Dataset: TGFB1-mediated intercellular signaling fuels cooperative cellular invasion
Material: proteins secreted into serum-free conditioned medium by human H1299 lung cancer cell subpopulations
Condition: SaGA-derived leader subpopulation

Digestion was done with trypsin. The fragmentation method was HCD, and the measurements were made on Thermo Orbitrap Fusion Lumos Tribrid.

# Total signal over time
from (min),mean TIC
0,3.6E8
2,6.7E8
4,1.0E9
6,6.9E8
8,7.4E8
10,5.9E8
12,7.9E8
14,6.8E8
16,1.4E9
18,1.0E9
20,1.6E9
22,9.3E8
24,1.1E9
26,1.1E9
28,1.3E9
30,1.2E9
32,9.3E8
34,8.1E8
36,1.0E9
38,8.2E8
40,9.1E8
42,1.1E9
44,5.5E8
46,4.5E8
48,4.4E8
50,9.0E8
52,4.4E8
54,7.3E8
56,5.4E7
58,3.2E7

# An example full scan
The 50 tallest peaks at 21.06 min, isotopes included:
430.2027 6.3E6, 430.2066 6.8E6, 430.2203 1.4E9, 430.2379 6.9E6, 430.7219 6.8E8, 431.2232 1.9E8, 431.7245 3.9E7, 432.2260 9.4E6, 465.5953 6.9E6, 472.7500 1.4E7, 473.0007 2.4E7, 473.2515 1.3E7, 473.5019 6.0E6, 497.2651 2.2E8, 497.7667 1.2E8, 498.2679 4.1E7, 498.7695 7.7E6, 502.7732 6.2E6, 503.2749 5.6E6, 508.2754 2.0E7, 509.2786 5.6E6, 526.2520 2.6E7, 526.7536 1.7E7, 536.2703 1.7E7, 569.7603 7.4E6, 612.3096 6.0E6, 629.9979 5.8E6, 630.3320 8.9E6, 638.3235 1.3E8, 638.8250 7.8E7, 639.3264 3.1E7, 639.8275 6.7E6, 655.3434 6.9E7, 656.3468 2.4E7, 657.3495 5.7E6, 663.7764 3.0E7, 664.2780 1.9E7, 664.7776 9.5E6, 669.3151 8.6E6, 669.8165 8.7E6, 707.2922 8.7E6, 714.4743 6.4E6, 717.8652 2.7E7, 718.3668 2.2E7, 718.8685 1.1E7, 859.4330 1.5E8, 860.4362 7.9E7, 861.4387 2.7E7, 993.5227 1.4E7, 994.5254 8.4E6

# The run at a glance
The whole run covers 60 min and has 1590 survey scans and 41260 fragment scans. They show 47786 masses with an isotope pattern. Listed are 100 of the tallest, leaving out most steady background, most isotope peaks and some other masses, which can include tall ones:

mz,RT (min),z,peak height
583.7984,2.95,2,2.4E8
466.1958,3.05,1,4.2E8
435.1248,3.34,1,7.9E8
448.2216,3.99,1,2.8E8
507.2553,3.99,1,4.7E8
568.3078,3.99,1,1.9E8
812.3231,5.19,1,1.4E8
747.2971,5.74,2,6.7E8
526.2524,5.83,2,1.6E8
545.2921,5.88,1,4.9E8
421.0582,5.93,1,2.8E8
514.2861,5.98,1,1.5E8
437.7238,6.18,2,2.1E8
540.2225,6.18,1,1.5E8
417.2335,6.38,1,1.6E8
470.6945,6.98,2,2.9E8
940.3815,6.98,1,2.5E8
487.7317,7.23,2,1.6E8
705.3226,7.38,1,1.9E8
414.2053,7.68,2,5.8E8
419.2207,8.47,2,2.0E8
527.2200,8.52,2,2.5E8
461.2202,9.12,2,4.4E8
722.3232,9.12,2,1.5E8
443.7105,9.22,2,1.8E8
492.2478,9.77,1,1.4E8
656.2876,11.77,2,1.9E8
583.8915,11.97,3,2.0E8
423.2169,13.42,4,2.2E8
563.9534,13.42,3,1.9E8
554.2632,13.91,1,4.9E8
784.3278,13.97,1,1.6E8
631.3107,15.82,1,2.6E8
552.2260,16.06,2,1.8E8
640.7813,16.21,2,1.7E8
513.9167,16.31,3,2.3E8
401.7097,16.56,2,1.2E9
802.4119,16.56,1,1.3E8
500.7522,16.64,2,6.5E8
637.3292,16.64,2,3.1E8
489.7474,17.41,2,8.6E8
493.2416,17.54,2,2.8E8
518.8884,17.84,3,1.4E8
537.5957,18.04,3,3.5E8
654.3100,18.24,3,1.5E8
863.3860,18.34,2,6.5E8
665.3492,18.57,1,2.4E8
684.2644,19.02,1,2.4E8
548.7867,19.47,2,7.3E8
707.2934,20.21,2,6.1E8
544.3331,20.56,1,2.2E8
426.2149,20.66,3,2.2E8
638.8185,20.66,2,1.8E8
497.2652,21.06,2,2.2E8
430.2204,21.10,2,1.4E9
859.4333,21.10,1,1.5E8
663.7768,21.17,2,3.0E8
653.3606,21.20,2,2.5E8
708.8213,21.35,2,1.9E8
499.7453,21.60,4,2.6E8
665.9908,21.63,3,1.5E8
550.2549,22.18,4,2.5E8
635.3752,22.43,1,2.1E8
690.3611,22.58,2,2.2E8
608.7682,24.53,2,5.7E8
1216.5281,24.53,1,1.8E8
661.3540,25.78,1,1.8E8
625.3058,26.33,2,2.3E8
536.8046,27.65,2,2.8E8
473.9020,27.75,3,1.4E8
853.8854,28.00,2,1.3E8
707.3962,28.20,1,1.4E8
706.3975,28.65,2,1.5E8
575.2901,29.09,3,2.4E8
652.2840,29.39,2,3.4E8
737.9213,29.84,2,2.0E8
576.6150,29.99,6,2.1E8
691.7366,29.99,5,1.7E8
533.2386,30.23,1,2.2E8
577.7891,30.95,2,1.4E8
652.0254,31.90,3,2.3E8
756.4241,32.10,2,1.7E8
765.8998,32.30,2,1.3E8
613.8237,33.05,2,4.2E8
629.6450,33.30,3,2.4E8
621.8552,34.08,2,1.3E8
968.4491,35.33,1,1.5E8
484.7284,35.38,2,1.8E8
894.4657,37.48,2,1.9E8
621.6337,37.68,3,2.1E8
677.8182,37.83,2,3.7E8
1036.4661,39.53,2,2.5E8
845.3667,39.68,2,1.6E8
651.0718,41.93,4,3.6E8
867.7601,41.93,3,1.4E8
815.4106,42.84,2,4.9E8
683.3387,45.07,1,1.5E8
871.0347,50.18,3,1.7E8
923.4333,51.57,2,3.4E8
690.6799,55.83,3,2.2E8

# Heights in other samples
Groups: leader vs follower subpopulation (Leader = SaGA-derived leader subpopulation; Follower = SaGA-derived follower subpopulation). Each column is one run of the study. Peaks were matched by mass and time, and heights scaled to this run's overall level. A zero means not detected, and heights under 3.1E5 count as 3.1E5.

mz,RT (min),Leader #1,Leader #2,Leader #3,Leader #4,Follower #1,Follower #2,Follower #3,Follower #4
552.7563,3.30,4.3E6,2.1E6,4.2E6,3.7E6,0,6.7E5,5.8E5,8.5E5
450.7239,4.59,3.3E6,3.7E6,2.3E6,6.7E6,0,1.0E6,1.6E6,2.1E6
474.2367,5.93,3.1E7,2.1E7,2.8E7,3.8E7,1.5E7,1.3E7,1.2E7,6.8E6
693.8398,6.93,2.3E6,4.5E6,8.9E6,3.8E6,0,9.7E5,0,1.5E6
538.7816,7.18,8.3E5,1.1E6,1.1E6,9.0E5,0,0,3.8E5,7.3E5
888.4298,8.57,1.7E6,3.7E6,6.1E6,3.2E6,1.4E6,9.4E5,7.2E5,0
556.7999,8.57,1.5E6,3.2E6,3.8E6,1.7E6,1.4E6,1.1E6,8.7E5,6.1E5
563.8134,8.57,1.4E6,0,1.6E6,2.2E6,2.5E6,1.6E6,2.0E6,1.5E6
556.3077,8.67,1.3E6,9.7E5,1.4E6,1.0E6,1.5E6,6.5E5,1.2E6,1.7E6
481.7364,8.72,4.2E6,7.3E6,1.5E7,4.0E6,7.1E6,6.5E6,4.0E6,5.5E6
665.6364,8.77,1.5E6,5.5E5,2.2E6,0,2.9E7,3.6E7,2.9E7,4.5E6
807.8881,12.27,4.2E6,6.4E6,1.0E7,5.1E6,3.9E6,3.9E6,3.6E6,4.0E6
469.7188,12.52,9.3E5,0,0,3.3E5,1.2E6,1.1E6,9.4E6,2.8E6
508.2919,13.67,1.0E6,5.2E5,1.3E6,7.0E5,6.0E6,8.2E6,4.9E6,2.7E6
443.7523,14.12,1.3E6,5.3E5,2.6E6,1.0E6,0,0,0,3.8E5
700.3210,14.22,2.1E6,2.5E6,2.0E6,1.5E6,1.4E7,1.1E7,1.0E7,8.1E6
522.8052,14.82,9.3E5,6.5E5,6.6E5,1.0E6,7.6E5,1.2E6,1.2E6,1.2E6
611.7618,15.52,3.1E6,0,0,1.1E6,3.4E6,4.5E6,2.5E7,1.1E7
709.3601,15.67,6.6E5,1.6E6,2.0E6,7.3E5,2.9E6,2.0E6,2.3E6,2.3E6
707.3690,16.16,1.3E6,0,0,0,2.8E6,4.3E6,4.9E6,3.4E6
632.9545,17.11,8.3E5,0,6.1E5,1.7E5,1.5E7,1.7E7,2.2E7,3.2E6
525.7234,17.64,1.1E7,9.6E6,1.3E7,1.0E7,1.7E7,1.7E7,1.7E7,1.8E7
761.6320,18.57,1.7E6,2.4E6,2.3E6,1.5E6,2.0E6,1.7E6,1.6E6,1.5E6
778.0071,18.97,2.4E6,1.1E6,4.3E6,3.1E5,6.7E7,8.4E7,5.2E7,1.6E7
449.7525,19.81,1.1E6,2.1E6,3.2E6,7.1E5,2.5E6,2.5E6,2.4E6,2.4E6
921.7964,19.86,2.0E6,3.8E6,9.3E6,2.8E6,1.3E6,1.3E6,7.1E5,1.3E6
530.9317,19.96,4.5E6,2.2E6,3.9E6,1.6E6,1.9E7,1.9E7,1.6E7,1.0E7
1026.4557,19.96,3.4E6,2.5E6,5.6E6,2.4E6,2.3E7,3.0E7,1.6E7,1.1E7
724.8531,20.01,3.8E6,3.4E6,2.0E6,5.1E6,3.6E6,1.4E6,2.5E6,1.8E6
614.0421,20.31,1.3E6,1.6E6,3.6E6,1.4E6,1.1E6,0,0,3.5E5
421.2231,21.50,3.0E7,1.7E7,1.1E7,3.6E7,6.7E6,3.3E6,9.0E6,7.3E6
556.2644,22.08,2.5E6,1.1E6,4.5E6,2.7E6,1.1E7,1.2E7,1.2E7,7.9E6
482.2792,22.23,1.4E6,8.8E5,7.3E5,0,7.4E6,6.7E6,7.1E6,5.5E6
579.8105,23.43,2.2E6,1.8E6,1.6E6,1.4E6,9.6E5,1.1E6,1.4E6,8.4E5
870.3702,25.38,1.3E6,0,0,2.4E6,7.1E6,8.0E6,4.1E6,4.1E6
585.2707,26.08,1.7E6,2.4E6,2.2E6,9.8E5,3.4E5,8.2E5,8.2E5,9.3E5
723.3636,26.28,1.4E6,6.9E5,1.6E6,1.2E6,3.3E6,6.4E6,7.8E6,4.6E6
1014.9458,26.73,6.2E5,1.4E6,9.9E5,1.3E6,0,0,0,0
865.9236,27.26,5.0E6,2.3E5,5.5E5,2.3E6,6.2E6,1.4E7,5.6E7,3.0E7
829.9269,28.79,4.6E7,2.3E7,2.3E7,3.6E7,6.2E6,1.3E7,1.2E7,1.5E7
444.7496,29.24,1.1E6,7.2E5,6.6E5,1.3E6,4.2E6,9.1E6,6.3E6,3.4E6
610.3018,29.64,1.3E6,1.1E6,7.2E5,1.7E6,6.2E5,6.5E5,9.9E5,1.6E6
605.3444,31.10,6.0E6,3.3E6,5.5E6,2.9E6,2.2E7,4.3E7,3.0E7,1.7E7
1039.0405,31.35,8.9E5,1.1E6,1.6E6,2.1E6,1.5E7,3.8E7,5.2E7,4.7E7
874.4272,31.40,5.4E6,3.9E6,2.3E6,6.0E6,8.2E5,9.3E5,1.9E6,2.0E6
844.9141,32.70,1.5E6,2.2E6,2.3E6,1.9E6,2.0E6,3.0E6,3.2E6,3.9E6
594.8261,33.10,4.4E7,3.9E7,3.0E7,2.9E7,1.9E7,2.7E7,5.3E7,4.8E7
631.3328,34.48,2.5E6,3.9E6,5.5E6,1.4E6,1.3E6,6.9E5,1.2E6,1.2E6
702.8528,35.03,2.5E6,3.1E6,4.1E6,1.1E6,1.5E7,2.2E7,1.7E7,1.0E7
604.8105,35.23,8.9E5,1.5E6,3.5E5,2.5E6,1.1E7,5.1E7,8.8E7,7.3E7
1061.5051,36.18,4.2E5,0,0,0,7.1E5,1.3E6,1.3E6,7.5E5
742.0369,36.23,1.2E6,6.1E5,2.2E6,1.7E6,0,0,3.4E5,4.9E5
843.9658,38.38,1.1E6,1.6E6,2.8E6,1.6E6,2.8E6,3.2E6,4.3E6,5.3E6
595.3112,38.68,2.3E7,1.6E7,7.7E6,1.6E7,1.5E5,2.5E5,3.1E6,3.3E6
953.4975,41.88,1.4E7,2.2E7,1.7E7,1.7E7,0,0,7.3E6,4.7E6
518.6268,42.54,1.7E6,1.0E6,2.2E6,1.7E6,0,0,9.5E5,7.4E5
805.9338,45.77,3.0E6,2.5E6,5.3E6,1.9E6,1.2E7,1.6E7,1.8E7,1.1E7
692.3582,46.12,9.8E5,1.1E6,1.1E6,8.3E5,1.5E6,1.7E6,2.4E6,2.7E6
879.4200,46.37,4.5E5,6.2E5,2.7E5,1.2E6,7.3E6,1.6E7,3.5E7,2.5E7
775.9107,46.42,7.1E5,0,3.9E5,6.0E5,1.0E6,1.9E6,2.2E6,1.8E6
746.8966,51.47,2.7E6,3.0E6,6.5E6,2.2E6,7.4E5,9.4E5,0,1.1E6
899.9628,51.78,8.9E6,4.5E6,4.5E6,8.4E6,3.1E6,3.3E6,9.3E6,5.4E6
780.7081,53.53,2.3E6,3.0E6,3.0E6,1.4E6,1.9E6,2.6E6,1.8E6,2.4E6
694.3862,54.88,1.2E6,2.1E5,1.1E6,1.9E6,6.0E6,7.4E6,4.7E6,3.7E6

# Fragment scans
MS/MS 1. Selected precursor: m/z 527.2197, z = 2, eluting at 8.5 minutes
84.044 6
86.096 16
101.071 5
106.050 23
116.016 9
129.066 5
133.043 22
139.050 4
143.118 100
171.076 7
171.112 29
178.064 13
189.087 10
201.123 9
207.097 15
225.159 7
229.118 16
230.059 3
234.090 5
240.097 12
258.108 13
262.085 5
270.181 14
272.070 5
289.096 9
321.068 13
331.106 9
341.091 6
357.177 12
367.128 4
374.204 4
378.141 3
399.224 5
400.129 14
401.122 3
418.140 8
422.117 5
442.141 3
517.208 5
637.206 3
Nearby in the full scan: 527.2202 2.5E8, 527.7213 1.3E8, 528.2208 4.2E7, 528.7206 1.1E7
Assignments: 106.050 [y1], 207.097 [y2], 367.128 [y3], 171.112 [b2], 270.181 [b3], 399.224 [b4], 189.087 [y2-H2O], 637.206 [y5-H2O], 143.118 [a2], 201.123 [int. VE-CO], 229.118 [int. VE], 234.090 [int. C(cam)T-CO], 240.097 [int. EQ-H2O], 258.108 [int. EQ], 262.085 [int. C(cam)T], 289.096 [int. QC(cam)], 321.068 [int. C(cam)C(cam)], 357.177 [int. VEQ], 400.129 [int. EQC(cam)-H2O], 418.140 [int. EQC(cam)], 422.117 [int. C(cam)C(cam)T], 517.208 [int. VEQC(cam)], 84.044 [Imm-E-H2O], 86.096 [Imm-L/I], 101.071 [Imm-Q], 133.043 [Imm-C(cam)]
Possible sequences:
1. GIVEQC(cam)C(cam)TS, 0.99

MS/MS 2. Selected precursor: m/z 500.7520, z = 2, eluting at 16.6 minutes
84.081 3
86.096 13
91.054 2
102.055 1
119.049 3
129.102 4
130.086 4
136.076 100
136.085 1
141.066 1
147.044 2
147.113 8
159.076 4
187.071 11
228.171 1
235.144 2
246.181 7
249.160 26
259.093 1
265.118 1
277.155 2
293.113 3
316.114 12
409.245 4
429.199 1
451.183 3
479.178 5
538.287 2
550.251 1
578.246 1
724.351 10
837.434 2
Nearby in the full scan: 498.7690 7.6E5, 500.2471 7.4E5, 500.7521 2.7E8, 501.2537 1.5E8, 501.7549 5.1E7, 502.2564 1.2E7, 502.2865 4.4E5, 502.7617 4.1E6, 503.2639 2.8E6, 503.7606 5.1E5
Assignments: 147.113 [y1], 246.181 [y2], 409.245 [y3], 538.287 [y4], 724.351 [y6], 837.434 [y7], 277.155 [b2], 129.102 [y1-H2O], 130.086 [y1-NH3], 228.171 [y2-H2O], 249.160 [a2], 159.076 [int. GE-CO], 187.071 [int. GE], 259.093 [int. EE], 265.118 [int. EY-CO], 293.113 [int. EY], 316.114 [int. GEE], 429.199 [int. LGEE], 479.178 [int. GEEY], 84.081 [Imm-K-NH3], 86.096 [Imm-L/I], 102.055 [Imm-E], 136.076 [Imm-Y]
Possible sequences:
1. YLGEEYVK, 0.99

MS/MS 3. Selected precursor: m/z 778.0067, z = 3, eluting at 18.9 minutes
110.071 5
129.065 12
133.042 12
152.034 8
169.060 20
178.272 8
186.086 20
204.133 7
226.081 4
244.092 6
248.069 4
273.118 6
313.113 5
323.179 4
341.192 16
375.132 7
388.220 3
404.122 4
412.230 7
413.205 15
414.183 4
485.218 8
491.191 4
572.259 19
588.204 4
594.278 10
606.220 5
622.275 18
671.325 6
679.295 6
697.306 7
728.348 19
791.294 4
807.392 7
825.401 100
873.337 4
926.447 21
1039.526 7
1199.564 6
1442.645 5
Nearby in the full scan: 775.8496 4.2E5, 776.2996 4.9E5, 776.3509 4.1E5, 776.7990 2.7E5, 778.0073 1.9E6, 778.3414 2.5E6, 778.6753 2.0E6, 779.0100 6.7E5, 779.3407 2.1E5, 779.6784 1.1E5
Assignments: 204.133 [y2], 341.192 [y3], 412.230 [y4], 572.259 [y5], 671.325 [y6], 728.348 [y7], 825.401 [y8], 413.205 [y8²⁺], 926.447 [y9], 1039.526 [y10], 1199.564 [y11], 1442.645 [y13], 186.086 [b2], 273.118 [b3], 791.294 [b8], 323.179 [y3-H2O], 169.060 [b2-NH3], 313.113 [b4-NH3], 873.337 [b9-NH3], 226.081 [int. NE-H2O], 244.092 [int. NE], 248.069 [int. SC(cam)], 375.132 [int. C(cam)VD], 404.122 [int. NEC(cam)], 485.218 [int. PGVC(cam)A], 622.275 [int. PGVC(cam)AH], 110.071 [Imm-H], 133.042 [Imm-C(cam)]
Possible sequences:
1. GQSGSC(cam)VDVNEC(cam)LTPGVC(cam)AHGK, 0.99

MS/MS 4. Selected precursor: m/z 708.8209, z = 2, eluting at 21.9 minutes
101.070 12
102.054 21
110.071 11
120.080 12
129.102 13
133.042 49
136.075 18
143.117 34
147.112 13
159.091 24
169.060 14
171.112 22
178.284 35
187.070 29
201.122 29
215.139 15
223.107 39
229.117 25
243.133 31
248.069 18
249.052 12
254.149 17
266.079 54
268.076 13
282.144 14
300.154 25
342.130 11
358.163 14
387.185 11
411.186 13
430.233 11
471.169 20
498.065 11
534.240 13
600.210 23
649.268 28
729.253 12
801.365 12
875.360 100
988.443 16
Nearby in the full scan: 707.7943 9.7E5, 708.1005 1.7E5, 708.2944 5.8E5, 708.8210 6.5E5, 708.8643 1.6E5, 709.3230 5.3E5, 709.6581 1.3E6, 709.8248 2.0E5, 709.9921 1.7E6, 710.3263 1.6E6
Assignments: 147.112 [y1], 534.240 [y4], 649.268 [y5], 875.360 [y7], 988.443 [y8], 187.070 [b2], 300.154 [b3], 129.102 [y1-H2O], 387.185 [y3-H2O], 169.060 [b2-H2O], 282.144 [b3-H2O], 411.186 [b4-H2O], 102.054 [a1], 342.130 [int. PED], 471.169 [int. PEDE], 600.210 [int. PEDEE], 729.253 [int. PEDEEE]
Possible sequences:
1. EGLELPEDEEEK, 0.99

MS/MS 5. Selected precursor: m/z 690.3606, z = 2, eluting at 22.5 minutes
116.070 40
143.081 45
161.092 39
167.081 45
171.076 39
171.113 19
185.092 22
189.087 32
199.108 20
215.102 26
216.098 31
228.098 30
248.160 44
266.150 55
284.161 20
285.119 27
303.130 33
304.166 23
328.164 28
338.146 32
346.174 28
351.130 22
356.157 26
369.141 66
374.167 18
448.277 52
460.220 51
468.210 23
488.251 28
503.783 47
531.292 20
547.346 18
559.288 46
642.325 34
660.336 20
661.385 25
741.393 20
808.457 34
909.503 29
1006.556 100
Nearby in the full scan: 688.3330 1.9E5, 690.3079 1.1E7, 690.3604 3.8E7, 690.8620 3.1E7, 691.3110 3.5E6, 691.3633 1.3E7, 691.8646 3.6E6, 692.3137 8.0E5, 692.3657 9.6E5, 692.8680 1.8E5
Assignments: 248.160 [y2], 448.277 [y4], 547.346 [y5], 661.385 [y6], 808.457 [y7], 909.503 [y8], 1006.556 [y9], 503.783 [y9²⁺], 189.087 [b2], 303.130 [b4], 374.167 [b5], 171.076 [b2-H2O], 228.098 [b3-H2O], 285.119 [b4-H2O], 356.157 [b5-H2O], 161.092 [a2], 346.174 [a5], 171.113 [int. PT-CO], 199.108 [int. PT], 216.098 [int. TGG], 460.220 [int. PTFN], 559.288 [int. PTFNV], 660.336 [int. PTFNVT]
Possible sequences:
1. STGGAPTFNVTVTK, 0.99

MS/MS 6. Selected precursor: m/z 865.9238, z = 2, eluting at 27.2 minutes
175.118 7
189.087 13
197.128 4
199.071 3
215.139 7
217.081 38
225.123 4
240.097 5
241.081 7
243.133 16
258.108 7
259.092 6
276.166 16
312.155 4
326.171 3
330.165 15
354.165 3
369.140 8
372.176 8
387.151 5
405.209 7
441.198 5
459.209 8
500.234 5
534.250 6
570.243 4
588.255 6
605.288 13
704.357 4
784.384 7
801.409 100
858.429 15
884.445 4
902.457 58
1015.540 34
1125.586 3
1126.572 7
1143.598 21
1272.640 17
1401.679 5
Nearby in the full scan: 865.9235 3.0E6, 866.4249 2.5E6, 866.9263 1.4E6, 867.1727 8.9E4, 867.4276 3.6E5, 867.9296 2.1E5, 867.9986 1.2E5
Assignments: 175.118 [y1], 276.166 [y2], 405.209 [y3], 534.250 [y4], 605.288 [y5], 704.357 [y6], 801.409 [y7], 902.457 [y8], 1015.540 [y9], 1143.598 [y10], 1272.640 [y11], 1401.679 [y12], 217.081 [b2], 330.165 [b3], 459.209 [b4], 588.255 [b5], 784.384 [y7-NH3], 884.445 [y8-H2O], 1125.586 [y10-H2O], 199.071 [b2-H2O], 312.155 [b3-H2O], 441.198 [b4-H2O], 570.243 [b5-H2O], 189.087 [a2], 197.128 [int. PV], 215.139 [int. LT], 225.123 [int. EL-H2O], 240.097 [int. EQ-H2O], 241.081 [int. EE-H2O], 243.133 [int. EL], 258.108 [int. EQ], 259.092 [int. EE], 354.165 [int. ELE-H2O], 369.140 [int. EEQ-H2O], 372.176 [int. ELE], 387.151 [int. EEQ], 500.234 [int. LEEQ]
Possible sequences:
1. SELEEQLTPVAEETR, 0.99

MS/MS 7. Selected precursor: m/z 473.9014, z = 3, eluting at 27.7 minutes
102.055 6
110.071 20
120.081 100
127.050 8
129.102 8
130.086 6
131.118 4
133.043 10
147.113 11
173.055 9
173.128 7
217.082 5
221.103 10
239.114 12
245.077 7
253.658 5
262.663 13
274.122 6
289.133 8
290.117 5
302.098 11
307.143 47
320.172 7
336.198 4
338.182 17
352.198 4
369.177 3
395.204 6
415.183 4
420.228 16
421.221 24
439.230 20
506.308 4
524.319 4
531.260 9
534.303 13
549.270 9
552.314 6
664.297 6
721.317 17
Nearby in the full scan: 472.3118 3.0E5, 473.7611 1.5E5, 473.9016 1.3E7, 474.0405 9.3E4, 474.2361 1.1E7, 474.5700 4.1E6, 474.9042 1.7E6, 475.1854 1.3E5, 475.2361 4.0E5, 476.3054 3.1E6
Assignments: 147.113 [y1], 307.143 [y2], 420.228 [y3], 549.270 [y4], 664.297 [y5], 721.317 [y6], 338.182 [b3], 439.230 [b4], 552.314 [b5], 129.102 [y1-H2O], 130.086 [y1-NH3], 289.133 [y2-H2O], 290.117 [y2-NH3], 531.260 [y4-H2O], 320.172 [b3-H2O], 421.221 [b4-H2O], 534.303 [b5-H2O], 173.128 [a2], 524.319 [a5], 173.055 [int. GD], 217.082 [int. DE-CO], 221.103 [int. HT-H2O], 239.114 [int. HT], 245.077 [int. DE], 274.122 [int. LC(cam)], 302.098 [int. GDE], 352.198 [int. LHT], 415.183 [int. GDEL], 102.055 [Imm-E], 110.071 [Imm-H], 120.081 [Imm-F], 133.043 [Imm-C(cam)]
Possible sequences:
1. SLHTLFGDELC(cam)K, 0.99

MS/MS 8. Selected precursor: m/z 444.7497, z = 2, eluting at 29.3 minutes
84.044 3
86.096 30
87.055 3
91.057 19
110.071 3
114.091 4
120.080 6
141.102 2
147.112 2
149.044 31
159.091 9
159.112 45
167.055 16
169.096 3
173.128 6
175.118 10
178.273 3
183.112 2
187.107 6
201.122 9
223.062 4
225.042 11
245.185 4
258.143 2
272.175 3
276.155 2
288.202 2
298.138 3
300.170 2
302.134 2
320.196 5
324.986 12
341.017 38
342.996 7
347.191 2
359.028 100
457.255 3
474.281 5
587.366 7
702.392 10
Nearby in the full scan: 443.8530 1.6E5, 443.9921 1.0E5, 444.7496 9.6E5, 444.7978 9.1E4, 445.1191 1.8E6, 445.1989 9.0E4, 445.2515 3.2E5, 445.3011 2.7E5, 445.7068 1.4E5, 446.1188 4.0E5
Assignments: 175.118 [y1], 288.202 [y2], 474.281 [y3], 587.366 [y4], 702.392 [y5], 187.107 [b2], 302.134 [b3], 457.255 [y3-NH3], 169.096 [b2-H2O], 159.112 [a2], 86.096 [Imm-L/I], 159.091 [Imm-W]
Possible sequences:
1. SVDIWLR, 0.99

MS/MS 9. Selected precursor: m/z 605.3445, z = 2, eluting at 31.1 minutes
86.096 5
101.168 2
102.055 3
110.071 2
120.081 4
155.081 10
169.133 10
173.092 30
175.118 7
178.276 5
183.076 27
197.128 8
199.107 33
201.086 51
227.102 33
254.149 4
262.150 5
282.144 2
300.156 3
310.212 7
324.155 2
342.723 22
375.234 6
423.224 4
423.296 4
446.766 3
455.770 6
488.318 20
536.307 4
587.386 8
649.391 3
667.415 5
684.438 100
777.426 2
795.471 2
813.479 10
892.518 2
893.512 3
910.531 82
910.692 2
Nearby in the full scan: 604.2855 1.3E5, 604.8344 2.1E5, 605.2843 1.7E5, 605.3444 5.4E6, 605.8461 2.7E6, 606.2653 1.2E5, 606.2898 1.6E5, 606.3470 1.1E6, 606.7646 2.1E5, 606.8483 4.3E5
Assignments: 175.118 [y1], 262.150 [y2], 375.234 [y3], 488.318 [y4], 587.386 [y5], 684.438 [y6], 342.723 [y6²⁺], 813.479 [y7], 910.531 [y8], 455.770 [y8²⁺], 201.086 [b2], 300.156 [b3], 667.415 [y6-NH3], 795.471 [y7-H2O], 892.518 [y8-H2O], 893.512 [y8-NH3], 446.766 [y8-H2O²⁺], 183.076 [b2-H2O], 282.144 [b3-H2O], 102.055 [a1], 173.092 [a2], 169.133 [int. VP-CO], 197.128 [int. VP], 199.107 [int. PE-CO], 227.102 [int. PE], 310.212 [int. PVL], 324.155 [int. PEP], 423.224 [int. VPEP], 423.296 [int. PVLL], 536.307 [int. PEPVL], 649.391 [int. PEPVLL], 86.096 [Imm-L/I]
Possible sequences:
1. EAVPEPVLLSR, 0.99

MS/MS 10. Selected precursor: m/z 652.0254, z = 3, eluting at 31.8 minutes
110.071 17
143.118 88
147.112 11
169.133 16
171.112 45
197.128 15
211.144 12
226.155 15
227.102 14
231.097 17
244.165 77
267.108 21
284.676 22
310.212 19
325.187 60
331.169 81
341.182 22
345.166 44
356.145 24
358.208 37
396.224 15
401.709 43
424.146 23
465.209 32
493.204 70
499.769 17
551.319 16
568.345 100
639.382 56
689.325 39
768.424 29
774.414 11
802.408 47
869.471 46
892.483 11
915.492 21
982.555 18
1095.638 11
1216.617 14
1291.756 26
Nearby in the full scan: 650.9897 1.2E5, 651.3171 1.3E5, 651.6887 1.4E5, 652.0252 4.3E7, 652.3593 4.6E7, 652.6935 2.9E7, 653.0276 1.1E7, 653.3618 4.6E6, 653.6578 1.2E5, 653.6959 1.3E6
Assignments: 147.112 [y1], 244.165 [y2], 358.208 [y3], 568.345 [y5], 284.676 [y5²⁺], 639.382 [y6], 768.424 [y7], 869.471 [y8], 982.555 [y9], 1095.638 [y10], 1291.756 [y12], 892.483 [y16²⁺], 171.112 [b2], 226.155 [y2-H2O], 341.182 [y3-NH3], 551.319 [y5-NH3], 143.118 [a2], 169.133 [int. PV-CO], 197.128 [int. PV], 211.144 [int. PL], 227.102 [int. PE], 231.097 [int. TE], 267.108 [int. EH], 310.212 [int. PVL], 325.187 [int. PLN], 356.145 [int. PEE], 396.224 [int. APLN], 493.204 [int. PEEH], 689.325 [int. PEEHPV], 110.071 [Imm-H]
Possible sequences:
1. VAPEEHPVLLTEAPLNPK, 0.99

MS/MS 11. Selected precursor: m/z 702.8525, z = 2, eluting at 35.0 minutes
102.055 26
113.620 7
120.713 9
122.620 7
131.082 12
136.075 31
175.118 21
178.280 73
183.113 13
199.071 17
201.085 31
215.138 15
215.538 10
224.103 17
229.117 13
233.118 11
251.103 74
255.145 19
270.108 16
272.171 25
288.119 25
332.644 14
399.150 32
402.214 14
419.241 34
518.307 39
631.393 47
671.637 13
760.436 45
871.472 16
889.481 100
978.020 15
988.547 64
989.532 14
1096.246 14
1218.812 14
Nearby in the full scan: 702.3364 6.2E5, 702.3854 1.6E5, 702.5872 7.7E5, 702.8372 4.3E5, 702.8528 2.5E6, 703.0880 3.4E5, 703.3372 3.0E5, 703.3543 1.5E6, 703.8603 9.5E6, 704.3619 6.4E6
Assignments: 175.118 [y1], 272.171 [y2], 419.241 [y3], 518.307 [y4], 631.393 [y5], 760.436 [y6], 889.481 [y7], 988.547 [y8], 288.119 [b3], 255.145 [y2-NH3], 402.214 [y3-NH3], 871.472 [y7-H2O], 199.071 [b2-H2O], 270.108 [b3-H2O], 399.150 [b4-H2O], 102.055 [a1], 201.085 [int. AE], 229.117 [int. EV]
Possible sequences:
1. ESAEVEEIVFPR, 0.99

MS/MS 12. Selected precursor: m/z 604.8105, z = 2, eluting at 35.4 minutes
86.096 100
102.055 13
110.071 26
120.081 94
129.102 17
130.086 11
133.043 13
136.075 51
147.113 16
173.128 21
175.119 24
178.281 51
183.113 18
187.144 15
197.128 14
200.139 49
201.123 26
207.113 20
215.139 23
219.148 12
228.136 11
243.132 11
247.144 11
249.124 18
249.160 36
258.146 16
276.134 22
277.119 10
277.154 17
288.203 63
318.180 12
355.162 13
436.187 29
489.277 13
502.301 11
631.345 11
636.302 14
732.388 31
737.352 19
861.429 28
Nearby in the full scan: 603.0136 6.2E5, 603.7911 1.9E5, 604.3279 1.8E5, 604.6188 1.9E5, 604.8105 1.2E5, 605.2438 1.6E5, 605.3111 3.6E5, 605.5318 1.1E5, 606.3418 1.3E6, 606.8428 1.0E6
Assignments: 175.119 [y1], 288.203 [y2], 502.301 [y4], 631.345 [y5], 732.388 [y6], 861.429 [y7], 207.113 [a2], 86.096 [Imm-L/I], 102.055 [Imm-E], 120.081 [Imm-F]
Possible sequences:
1. FSLETEVDLR, 0.99

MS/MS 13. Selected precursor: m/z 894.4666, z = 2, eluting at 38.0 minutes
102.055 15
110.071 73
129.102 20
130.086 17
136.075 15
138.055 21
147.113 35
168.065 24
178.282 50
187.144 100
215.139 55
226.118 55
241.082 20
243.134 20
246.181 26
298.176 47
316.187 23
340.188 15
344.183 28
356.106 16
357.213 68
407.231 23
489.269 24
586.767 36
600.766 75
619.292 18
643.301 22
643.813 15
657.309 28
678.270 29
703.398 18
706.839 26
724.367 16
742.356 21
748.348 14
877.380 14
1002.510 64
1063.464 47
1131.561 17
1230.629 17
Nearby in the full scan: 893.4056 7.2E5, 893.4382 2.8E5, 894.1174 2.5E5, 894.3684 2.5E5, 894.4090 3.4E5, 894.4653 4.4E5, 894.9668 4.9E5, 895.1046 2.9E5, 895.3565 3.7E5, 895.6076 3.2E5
Assignments: 147.113 [y1], 246.181 [y2], 489.269 [y4], 703.398 [y6], 1002.510 [y9], 1131.561 [y10], 1230.629 [y11], 215.139 [b2], 316.187 [b3], 129.102 [y1-H2O], 130.086 [y1-NH3], 298.176 [b3-H2O], 187.144 [a2], 344.183 [int. TLE], 102.055 [Imm-E]
Possible sequences:
1. TITLEVEPSDTIENVK, 0.99

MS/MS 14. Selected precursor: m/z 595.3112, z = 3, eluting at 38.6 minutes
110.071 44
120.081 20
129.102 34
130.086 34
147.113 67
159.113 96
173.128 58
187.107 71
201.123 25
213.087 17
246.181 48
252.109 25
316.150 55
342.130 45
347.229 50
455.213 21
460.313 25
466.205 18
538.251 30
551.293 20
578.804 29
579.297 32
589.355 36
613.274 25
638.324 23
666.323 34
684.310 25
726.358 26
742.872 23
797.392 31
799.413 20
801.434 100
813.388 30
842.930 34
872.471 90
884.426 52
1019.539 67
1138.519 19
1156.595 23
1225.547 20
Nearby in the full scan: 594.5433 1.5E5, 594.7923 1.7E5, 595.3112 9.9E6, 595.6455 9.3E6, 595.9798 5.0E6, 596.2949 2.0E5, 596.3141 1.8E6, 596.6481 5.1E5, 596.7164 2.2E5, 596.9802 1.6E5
Assignments: 147.113 [y1], 246.181 [y2], 347.229 [y3], 460.313 [y4], 589.355 [y5], 801.434 [y7], 872.471 [y8], 1019.539 [y9], 1156.595 [y10], 578.804 [y10²⁺], 742.872 [y13²⁺], 799.413 [y14²⁺], 842.930 [y15²⁺], 187.107 [b2], 129.102 [y1-H2O], 130.086 [y1-NH3], 159.113 [a2], 173.128 [int. SL-CO], 201.123 [int. SL], 213.087 [int. PD], 252.109 [int. NH], 316.150 [int. SLD], 342.130 [int. PDE], 455.213 [int. PDEL], 466.205 [int. DVNH], 110.071 [Imm-H], 120.081 [Imm-F]
Possible sequences:
1. VSLDVNHFAPDELTVK, 0.99

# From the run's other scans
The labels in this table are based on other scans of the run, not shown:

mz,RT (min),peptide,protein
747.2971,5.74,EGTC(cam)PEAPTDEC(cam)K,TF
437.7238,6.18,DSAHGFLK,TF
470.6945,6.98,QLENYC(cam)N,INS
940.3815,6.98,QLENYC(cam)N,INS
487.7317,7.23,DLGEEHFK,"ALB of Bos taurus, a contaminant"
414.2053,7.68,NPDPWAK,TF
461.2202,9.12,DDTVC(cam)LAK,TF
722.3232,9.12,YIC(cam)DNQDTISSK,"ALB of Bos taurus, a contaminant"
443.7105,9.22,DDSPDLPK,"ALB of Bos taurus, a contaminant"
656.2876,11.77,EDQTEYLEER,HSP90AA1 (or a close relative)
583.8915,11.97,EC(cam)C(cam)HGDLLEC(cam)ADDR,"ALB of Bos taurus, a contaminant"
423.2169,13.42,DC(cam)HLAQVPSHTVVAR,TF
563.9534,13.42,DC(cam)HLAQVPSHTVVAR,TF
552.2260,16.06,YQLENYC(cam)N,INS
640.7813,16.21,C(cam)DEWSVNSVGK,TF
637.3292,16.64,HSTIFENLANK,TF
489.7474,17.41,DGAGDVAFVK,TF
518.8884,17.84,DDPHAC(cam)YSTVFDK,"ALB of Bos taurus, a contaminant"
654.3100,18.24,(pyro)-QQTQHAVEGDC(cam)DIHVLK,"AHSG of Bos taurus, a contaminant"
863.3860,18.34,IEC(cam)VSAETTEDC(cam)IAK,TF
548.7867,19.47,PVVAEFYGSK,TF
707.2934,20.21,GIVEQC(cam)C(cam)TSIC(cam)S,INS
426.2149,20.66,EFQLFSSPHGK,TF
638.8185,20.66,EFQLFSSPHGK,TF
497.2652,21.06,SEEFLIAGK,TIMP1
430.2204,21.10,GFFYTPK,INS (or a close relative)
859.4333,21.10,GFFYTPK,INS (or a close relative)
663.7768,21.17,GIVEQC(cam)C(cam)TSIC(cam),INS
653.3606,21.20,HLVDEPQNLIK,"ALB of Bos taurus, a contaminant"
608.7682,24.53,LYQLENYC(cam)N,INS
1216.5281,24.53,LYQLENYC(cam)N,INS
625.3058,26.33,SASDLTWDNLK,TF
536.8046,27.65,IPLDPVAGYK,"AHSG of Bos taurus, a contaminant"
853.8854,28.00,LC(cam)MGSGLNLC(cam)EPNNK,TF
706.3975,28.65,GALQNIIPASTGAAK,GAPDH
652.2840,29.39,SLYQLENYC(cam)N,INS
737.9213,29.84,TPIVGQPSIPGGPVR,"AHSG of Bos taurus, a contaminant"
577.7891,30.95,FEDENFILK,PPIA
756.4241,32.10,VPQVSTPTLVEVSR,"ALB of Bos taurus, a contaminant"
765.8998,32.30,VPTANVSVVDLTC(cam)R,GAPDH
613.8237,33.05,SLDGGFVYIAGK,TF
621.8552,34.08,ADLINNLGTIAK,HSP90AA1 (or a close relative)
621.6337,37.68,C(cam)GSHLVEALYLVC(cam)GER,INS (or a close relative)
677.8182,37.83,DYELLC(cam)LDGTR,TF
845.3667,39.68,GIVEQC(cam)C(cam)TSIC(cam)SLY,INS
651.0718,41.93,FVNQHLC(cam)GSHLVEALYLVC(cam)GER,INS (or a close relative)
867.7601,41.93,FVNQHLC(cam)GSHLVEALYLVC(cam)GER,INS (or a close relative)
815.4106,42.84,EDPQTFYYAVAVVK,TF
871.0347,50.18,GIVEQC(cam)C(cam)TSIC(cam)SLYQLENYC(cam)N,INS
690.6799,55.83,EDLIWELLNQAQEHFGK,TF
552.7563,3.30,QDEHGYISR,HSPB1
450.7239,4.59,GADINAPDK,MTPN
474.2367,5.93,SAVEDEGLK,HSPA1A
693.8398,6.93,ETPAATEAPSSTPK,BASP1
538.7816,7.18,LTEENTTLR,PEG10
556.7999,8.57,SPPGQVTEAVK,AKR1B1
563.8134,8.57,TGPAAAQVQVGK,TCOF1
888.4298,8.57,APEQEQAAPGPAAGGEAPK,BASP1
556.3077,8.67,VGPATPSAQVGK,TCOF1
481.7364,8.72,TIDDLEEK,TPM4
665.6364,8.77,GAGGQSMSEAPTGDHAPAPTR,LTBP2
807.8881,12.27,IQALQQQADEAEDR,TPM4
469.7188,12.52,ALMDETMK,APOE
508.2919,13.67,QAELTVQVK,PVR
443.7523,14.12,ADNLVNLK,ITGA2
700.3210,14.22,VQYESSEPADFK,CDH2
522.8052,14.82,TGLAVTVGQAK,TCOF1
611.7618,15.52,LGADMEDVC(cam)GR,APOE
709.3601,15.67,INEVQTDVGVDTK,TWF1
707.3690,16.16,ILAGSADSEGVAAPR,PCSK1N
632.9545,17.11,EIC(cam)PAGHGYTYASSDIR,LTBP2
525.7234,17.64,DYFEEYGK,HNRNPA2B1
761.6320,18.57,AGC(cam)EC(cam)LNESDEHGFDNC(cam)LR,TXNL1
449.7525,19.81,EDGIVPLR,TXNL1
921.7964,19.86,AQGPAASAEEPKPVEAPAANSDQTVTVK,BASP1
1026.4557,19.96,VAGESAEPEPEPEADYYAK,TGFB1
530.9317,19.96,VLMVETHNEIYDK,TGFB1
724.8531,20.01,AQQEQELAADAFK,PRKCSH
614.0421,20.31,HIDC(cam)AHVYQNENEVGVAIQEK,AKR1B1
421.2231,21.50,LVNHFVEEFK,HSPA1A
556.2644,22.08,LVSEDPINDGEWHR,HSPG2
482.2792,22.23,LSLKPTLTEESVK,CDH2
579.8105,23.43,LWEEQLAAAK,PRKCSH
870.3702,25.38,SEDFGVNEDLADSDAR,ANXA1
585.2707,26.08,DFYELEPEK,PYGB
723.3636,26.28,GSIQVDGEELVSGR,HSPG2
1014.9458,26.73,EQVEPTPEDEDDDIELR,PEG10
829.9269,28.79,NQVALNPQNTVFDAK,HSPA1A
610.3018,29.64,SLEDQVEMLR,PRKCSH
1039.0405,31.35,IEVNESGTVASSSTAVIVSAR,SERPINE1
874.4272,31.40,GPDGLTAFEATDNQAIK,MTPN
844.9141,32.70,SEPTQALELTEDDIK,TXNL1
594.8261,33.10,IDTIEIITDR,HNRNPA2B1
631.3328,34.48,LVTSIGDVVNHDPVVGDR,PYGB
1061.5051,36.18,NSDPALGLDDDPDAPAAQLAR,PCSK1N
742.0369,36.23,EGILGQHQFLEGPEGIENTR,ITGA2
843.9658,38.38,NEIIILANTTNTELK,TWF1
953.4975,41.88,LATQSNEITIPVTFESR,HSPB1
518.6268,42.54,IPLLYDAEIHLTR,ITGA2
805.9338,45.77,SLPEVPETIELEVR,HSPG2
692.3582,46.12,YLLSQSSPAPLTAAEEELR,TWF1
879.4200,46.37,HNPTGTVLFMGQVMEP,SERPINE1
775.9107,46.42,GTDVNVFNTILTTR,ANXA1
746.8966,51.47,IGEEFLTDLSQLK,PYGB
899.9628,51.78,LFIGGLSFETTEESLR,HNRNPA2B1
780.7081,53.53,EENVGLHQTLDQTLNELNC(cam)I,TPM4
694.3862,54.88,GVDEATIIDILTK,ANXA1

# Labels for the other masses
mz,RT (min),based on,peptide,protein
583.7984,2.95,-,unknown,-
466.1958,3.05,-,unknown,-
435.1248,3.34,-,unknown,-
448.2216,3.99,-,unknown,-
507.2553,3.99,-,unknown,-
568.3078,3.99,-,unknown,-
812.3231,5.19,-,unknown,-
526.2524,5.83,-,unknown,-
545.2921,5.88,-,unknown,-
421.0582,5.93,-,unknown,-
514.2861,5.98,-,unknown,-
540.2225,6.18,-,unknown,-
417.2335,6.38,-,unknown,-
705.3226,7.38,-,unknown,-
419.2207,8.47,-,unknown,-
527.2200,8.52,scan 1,GIVEQC(cam)C(cam)TS,INS
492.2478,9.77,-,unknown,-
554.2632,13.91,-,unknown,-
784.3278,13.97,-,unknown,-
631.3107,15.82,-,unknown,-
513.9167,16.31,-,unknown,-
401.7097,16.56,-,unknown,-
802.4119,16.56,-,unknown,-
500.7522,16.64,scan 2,YLGEEYVK,TF
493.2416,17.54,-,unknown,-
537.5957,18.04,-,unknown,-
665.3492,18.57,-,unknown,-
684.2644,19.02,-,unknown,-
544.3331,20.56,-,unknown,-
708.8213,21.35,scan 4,EGLELPEDEEEK,HSP90AA1 (or a close relative)
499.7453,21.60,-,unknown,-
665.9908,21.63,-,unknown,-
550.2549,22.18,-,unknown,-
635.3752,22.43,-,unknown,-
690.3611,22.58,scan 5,STGGAPTFNVTVTK,PFN1
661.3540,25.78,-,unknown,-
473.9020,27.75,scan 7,SLHTLFGDELC(cam)K,"ALB of Bos taurus, a contaminant"
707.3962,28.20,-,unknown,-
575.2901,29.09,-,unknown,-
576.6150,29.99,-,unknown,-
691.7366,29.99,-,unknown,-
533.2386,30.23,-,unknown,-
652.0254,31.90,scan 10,VAPEEHPVLLTEAPLNPK,ACTG1 (or a close relative)
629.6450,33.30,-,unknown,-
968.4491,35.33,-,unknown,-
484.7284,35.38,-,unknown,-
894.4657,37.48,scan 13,TITLEVEPSDTIENVK,RPS27A (or a close relative)
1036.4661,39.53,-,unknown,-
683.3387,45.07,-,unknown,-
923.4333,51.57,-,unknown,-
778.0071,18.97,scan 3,GQSGSC(cam)VDVNEC(cam)LTPGVC(cam)AHGK,LTBP2
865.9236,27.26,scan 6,SELEEQLTPVAEETR,APOE
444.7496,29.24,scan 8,SVDIWLR,PVR
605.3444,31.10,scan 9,EAVPEPVLLSR,TGFB1
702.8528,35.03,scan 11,ESAEVEEIVFPR,CDH2
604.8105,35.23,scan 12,FSLETEVDLR,SERPINE1
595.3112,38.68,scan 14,VSLDVNHFAPDELTVK,HSPB1

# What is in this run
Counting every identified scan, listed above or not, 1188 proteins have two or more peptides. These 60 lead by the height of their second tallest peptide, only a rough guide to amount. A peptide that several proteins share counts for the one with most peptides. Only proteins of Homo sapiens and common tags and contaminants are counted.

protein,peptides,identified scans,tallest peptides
"Serotransferrin (TF, P02787)",227,407,8.6E8 7.3E8 6.7E8
"Insulin (INS, P01308)",38,154,1.4E9 6.1E8 5.7E8
"Albumin (ALB, P02769, Bos taurus), a common contaminant",137,222,2.6E8 2.5E8 2.4E8
"Alpha-2-HS-glycoprotein (AHSG, P12763, Bos taurus), a common contaminant",55,78,2.8E8 2.0E8 1.5E8
"Heat shock protein HSP 90-alpha (HSP90AA1, P07900)",99,167,1.9E8 1.9E8 1.4E8
"Profilin-1 (PFN1, P07737)",32,50,2.2E8 1.7E8 1.1E8
"Glyceraldehyde-3-phosphate dehydrogenase (GAPDH, P04406)",88,163,1.5E8 1.3E8 6.1E7
"Neurosecretory protein VGF (VGF, O15240)",92,148,1.1E8 1.1E8 5.8E7
"Actin, cytoplasmic 2 (ACTG1, P63261)",80,128,2.3E8 9.3E7 7.6E7
"Ubiquitin-ribosomal protein eS31 fusion protein (RPS27A, P62979)",10,19,1.9E8 9.0E7 5.0E7
"Cofilin-1 (CFL1, P23528)",21,25,1.2E8 6.9E7 6.8E7
"Alpha-enolase (ENO1, P06733)",63,95,8.3E7 6.7E7 6.5E7
"Metalloproteinase inhibitor 1 (TIMP1, P01033)",39,48,2.2E8 6.6E7 6.2E7
"Heat shock cognate 71 kDa protein (HSPA8, P11142)",71,107,6.6E7 6.5E7 3.9E7
"Protease 1 (P15636, Achromobacter lyticus), a common contaminant",44,63,7.1E7 6.4E7 3.5E7
"Elongation factor 1-alpha 1 (EEF1A1, P68104) (or a close relative)",40,59,6.4E7 6.3E7 2.7E7
"Heat shock protein HSP 90-beta (HSP90AB1, P08238)",51,73,1.3E8 5.9E7 5.2E7
"Vimentin (VIM, P08670)",76,106,8.4E7 5.5E7 4.3E7
"L-lactate dehydrogenase B chain (LDHB, P07195)",17,25,8.4E7 5.4E7 2.2E7
"Nucleoside diphosphate kinase B (NME2, P22392)",28,35,7.6E7 5.1E7 4.2E7
"14-3-3 protein zeta/delta (YWHAZ, P63104)",18,25,5.8E7 5.1E7 4.8E7
"Peptidyl-prolyl cis-trans isomerase A (PPIA, P62937)",30,35,1.4E8 4.8E7 3.6E7
"Heat shock 70 kDa protein 1A (HSPA1A, P0DMV8)",50,75,4.6E7 4.3E7 3.1E7
"Histone H4 (H4C1, P62805)",11,14,5.2E7 4.3E7 3.5E7
"Pyruvate kinase PKM (PKM, P14618)",67,101,5.6E7 4.2E7 3.1E7
"C-type lectin domain family 11 member A (CLEC11A, Q9Y240)",25,30,1.2E8 4.0E7 2.6E7
"Tubulin alpha-1A chain (TUBA1A, Q71U36) (or a close relative)",47,65,4.1E7 3.8E7 2.4E7
"Fructose-bisphosphate aldolase A (ALDOA, P04075)",45,63,4.2E7 3.4E7 2.7E7
"Gelsolin (GSN, P06396)",54,75,3.4E7 3.3E7 2.3E7
"Nucleophosmin (NPM1, P06748)",23,36,4.8E7 3.3E7 2.8E7
"Secretogranin-2 (SCG2, P13521)",53,75,5.2E7 3.2E7 3.0E7
"14-3-3 protein epsilon (YWHAE, P62258)",26,39,3.8E7 3.2E7 2.5E7
"Clusterin (CLU, P10909)",26,37,3.5E7 3.1E7 2.5E7
"Stanniocalcin-1 (STC1, P52823)",19,29,5.7E7 3.1E7 2.8E7
"Histone H2B type 1-D (H2BC5, P58876) (or a close relative)",10,14,5.3E7 3.0E7 1.7E7
"Insulin-like growth factor 2 (IGF2, P01344)",10,22,6.3E7 2.9E7 1.8E7
"Calmodulin-1 (CALM1, P0DP23)",8,8,5.3E7 2.8E7 1.7E7
"Calsyntenin-1 (CLSTN1, O94985)",48,56,3.4E7 2.5E7 1.9E7
"L-lactate dehydrogenase A chain (LDHA, P00338)",36,48,3.0E7 2.5E7 1.9E7
"Nucleolin (NCL, P19338)",29,31,2.6E7 2.5E7 2.5E7
"Peroxiredoxin-1 (PRDX1, Q06830)",19,28,2.6E7 2.4E7 2.3E7
"Syndecan-4 (SDC4, P31431)",12,15,2.8E7 2.4E7 8.0E6
"Beta-2-microglobulin (B2M, P61769)",8,8,3.2E7 2.4E7 1.5E7
"Fibronectin (FN1, P02751)",103,155,2.4E7 2.3E7 1.7E7
"Phosphoglycerate kinase 1 (PGK1, P00558)",41,63,2.6E7 2.3E7 2.2E7
"Nucleobindin-1 (NUCB1, Q02818)",35,51,3.4E7 2.3E7 1.8E7
"Heat shock protein beta-1 (HSPB1, P04792)",26,36,3.7E7 2.3E7 1.4E7
"Histone H3.3 (H3-3A, P84243) (or a close relative)",5,5,6.7E7 2.3E7 1.5E7
"Cystatin-C (CST3, P01034)",14,19,2.3E7 2.2E7 2.1E7
"Coactosin-like protein (COTL1, Q14019)",12,13,3.4E7 2.2E7 8.3E6
"Tubulin beta chain (TUBB, P07437)",49,66,2.7E7 2.1E7 1.2E7
"Protein FAM3C (FAM3C, Q92520)",21,31,3.6E7 2.1E7 1.6E7
"Protein SET (SET, Q01105)",19,27,2.6E7 2.1E7 1.6E7
"Galectin-1 (LGALS1, P09382)",17,24,4.8E7 2.1E7 1.5E7
"Thioredoxin (TXN, P10599)",7,10,6.3E7 2.1E7 1.1E6
"Superoxide dismutase [Cu-Zn] (SOD1, P00441)",16,26,2.1E7 2.0E7 1.8E7
"Elongation factor 1-delta (EEF1D, P29692)",20,22,2.2E7 2.0E7 9.7E6
"Phospholipid transfer protein (PLTP, P55058)",20,32,3.4E7 1.9E7 1.3E7
"Heterogeneous nuclear ribonucleoprotein A1 (HNRNPA1, P09651) (or a close relative)",24,31,3.3E7 1.9E7 1.8E7
"Trypsin (P00761, Sus scrofa), a common contaminant",17,23,1.3E8 1.9E7 1.5E7

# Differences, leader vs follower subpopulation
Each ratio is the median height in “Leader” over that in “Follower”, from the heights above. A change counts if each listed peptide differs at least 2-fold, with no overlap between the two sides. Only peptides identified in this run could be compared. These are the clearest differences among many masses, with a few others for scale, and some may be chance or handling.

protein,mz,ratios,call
"Heat shock protein beta-1 (HSPB1, P04792)","595.3112, 953.4975, 552.7563","9.4, 6.8, 6.3",more in Leader
"Brain acid soluble protein 1 (BASP1, P80723)","693.8398, 921.7964, 888.4298","6.5, 2.5, 4.2",more in Leader
"Integrin alpha-2 (ITGA2, P17301)","518.6268, 443.7523, 742.0369","3.2, over 3.7, over 4.5",more in Leader
"Aldo-keto reductase family 1 member B1 (AKR1B1, P15121)","556.7999, 614.0421","2.5, over 4.5",more in Leader
"Retrotransposon-derived protein PEG10 (PEG10, Q86TG7)","538.7816, 1014.9458","over 2.9, over 3.7",more in Leader
"Myotrophin (MTPN, P58546)","874.4272, 450.7239","3.3, 2.7",more in Leader
"Glycogen phosphorylase, brain form (PYGB, P11216)","746.8966, 631.3328, 585.2707","3.4, 2.7, 2.4",more in Leader
"Heat shock 70 kDa protein 1A (HSPA1A, P0DMV8)","829.9269, 474.2367, 421.2231","2.4, 2.4, 3.4",more in Leader
"Glucosidase 2 subunit beta (PRKCSH, P14314)","724.8531, 579.8105, 610.3018","1.7, 1.7, 1.46",not clearly different
"Tropomyosin alpha-4 chain (TPM4, P67936)","481.7364, 807.8881, 780.7081","0.96, 1.47, 1.2",not clearly different
"Heterogeneous nuclear ribonucleoproteins A2/B1 (HNRNPA2B1, P22626)","594.8261, 525.7234, 899.9628","0.92, 0.62, 1.48",not clearly different
"Treacle protein (TCOF1, Q13428)","563.8134, 556.3077, 522.8052","0.83, 0.85, 0.66",not clearly different
"Thioredoxin-like protein 1 (TXNL1, O43396)","761.6320, 844.9141, 449.7525","1.2, 0.66, 0.65",not clearly different
"Twinfilin-1 (TWF1, Q12792)","843.9658, 692.3582, 709.3601","0.43, 0.51, 0.51",not clearly different
"Basement membrane-specific heparan sulfate proteoglycan core protein (HSPG2, P98160)","805.9338, 556.2644, 723.3636","0.2, 0.23, 0.24",less in Leader
"Annexin A1 (ANXA1, P04083)","870.3702, 694.3862, 775.9107","0.14, 0.21, 0.27",less in Leader
"ProSAAS (PCSK1N, Q9UHG2)","707.3690, 1061.5051","under 0.081, under 0.3",less in Leader
"Cadherin-2 (CDH2, P19022)","702.8528, 700.3210, 482.2792","0.17, 0.2, 0.12",less in Leader
"Transforming growth factor beta-1 proprotein (TGFB1, P01137)","605.3444, 530.9317, 1026.4557","0.17, 0.17, 0.15",less in Leader
"Poliovirus receptor (PVR, P15151)","444.7496, 508.2919","0.17, 0.16",less in Leader
"Apolipoprotein E (APOE, P02649)","865.9236, 611.7618, 469.7188","0.065, 0.091, under 0.16",less in Leader
"Latent-transforming growth factor beta-binding protein 2 (LTBP2, Q14767)","778.0071, 665.6364, 632.9545","0.029, 0.035, 0.029",less in Leader
"Plasminogen activator inhibitor 1 (SERPINE1, P05121)","604.8105, 1039.0405, 879.4200","0.019, 0.032, 0.026",less in Leader

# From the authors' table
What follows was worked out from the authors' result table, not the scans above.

Conditioned-medium proteins of leader versus follower H1299 lung cancer subpopulations

Leader and follower subpopulations of the H1299 non-small cell lung cancer line were isolated by image-guided photoconversion (SaGA) from the same parental population. In collective invasion, leaders move at the front and followers trail behind them. Both were kept for 48 h in the same serum-free defined medium, and the proteins released into the medium were compared. TGF-beta1 is secreted as a latent complex bound to LTBPs, and it induces target genes such as TGFBI and SERPINE1 (PAI-1).

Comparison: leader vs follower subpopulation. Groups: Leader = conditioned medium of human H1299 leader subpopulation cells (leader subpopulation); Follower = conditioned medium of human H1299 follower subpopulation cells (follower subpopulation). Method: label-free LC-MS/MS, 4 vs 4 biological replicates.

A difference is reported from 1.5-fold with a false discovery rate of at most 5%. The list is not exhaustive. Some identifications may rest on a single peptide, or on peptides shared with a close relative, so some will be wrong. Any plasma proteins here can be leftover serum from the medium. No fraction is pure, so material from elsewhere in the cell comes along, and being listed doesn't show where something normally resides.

Of 1546 proteins tested, 48 were higher and 89 lower in “Leader” than in “Follower”.

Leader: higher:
MMP1: 36x; HSPB1: 10x; DKK1: 8.5x; ITGA2: 5.6x; DPYSL2: 4.6x; CAPN1: 3.9x; HDLBP: 3.4x; BASP1: 3.2x; EEF1A2: 3.2x; PSMB9: 3.1x; PYGB: 2.9x; SDC1: 2.9x; HSPA1B/HSPA1A: 2.7x; MYH14: 2.7x; PDIA4: 2.6x; PFAS: 2.6x.
NDRG3: 2.5x; TMSB10: 2.5x; RPL7A: 2.5x; PFN3: 2.5x; AKR1B1: 2.5x; DSTN: 2.5x; ACAT2: 2.4x; GET3: 2.4x; RPS20: 2.3x; ALDOA: 2.2x; PTPRS: 2.2x; ATIC: 2.2x; PPP3R1: 2.2x; FAM3C: 2.2x; SFN: 2.1x; RPL13A/RPL13AP3: 2x.
CKB: 2x; ST13/ST13P4/ST13P5: 2x; GSTP1: 2x; PFN1: 1.9x; SPAG9: 1.9x; CAPZA2: 1.8x; PFKM: 1.7x; ACTR3: 1.7x; DNM1L: 1.7x; PPP2R1A: 1.6x; DPP3: 1.6x; XRCC6: 1.6x.

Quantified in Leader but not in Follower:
IGF2: 4/4 replicates; EFEMP1: 4/4 replicates; CALB2: 4/4 replicates; FBXO2: 4/4 replicates.

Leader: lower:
TGFBI: 850x; TJP1: 74x; LTBP2: 49x; SERPINE1: 46x; RIOK1: 30x; MFAP2: 27x; LTBP1: 15x; AXL: 14x; MEGF8: 11x; DSG2: 11x; CNTN1: 11x; BMP1: 11x; SERPINE2: 9.9x; PVR: 8.3x; QPCT: 6.4x; CCDC80: 6.3x; LTBP4: 6.2x; MAN2B2: 6.2x; TGFB1: 5.9x; EVA1B: 5.8x; CDH2: 5.2x; COL6A2: 5.1x.
MAN1A1: 5.1x; COL6A1: 4.4x; B4GALT1: 4.4x; LGALS3BP: 4.3x; GSN: 4.2x; ADAM17: 4.1x; IL1RAP: 4.1x; GALNT10: 3.7x; FUCA2: 3.7x; NECTIN2: 3.6x; ROBO1: 3.5x; APC: 3.5x; FSTL3: 3.3x; ANXA1: 3.3x; MARCKS: 3.2x; CPE: 3.2x; PTGR1: 3.1x; HSPG2: 3.1x; AGRN: 3x; VASP: 3x; SDF4: 2.9x; FLNC: 2.7x.
GPI: 2.7x; PLOD1: 2.7x; POLR1E: 2.6x; SQSTM1: 2.6x; PAFAH1B3: 2.6x; AHNAK2: 2.6x; MAN1B1: 2.6x; TBCB: 2.6x; APLP2: 2.6x; ACTN4: 2.5x; HNRNPUL1: 2.5x; SUPT5H: 2.4x; BLVRB: 2.4x; EFHD2: 2.4x; GOLM1: 2.4x; CLSTN1: 2.3x; TWF1: 2.2x; SDCBP: 2.2x; CTNNB1: 2.2x; UBA2: 2.1x; HSBP1: 2.1x; FXR1: 2.1x.
CRIM1: 2x; NOLC1: 2x; MANBA: 2x; PLOD3: 1.9x; HPRT1: 1.9x; GAGE5/GAGE6: 1.9x; APP: 1.9x; GEMIN7: 1.9x; LACTB2: 1.8x; TACC3: 1.7x; EHD1: 1.7x; PEA15: 1.7x; NUDT5: 1.6x; GAGE2E/GAGE12I/GAGE12G/…: 1.6x; DCTN1: 1.6x.

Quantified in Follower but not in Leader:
LAMA2: 4/4 replicates; NOTCH4: 4/4 replicates; COL12A1: 4/4 replicates; VASN: 4/4 replicates; FBN2: 4/4 replicates; NELL2: 4/4 replicates; DSC2: 4/4 replicates; TCN2: 4/4 replicates.

Medium from follower cells is richer in TGF-beta1 itself, the latent-complex binding proteins LTBP1, LTBP2 and LTBP4, and the TGF-beta-induced genes TGFBI and SERPINE1, together with several extracellular matrix proteins. Leader medium has more interstitial collagenase (MMP1), DKK1 and integrin alpha-2. Secreted proteins as a class are lower in leader medium while some cytoplasmic and ribosomal proteins are higher, so part of the difference may reflect how much each population secretes or releases from damaged cells.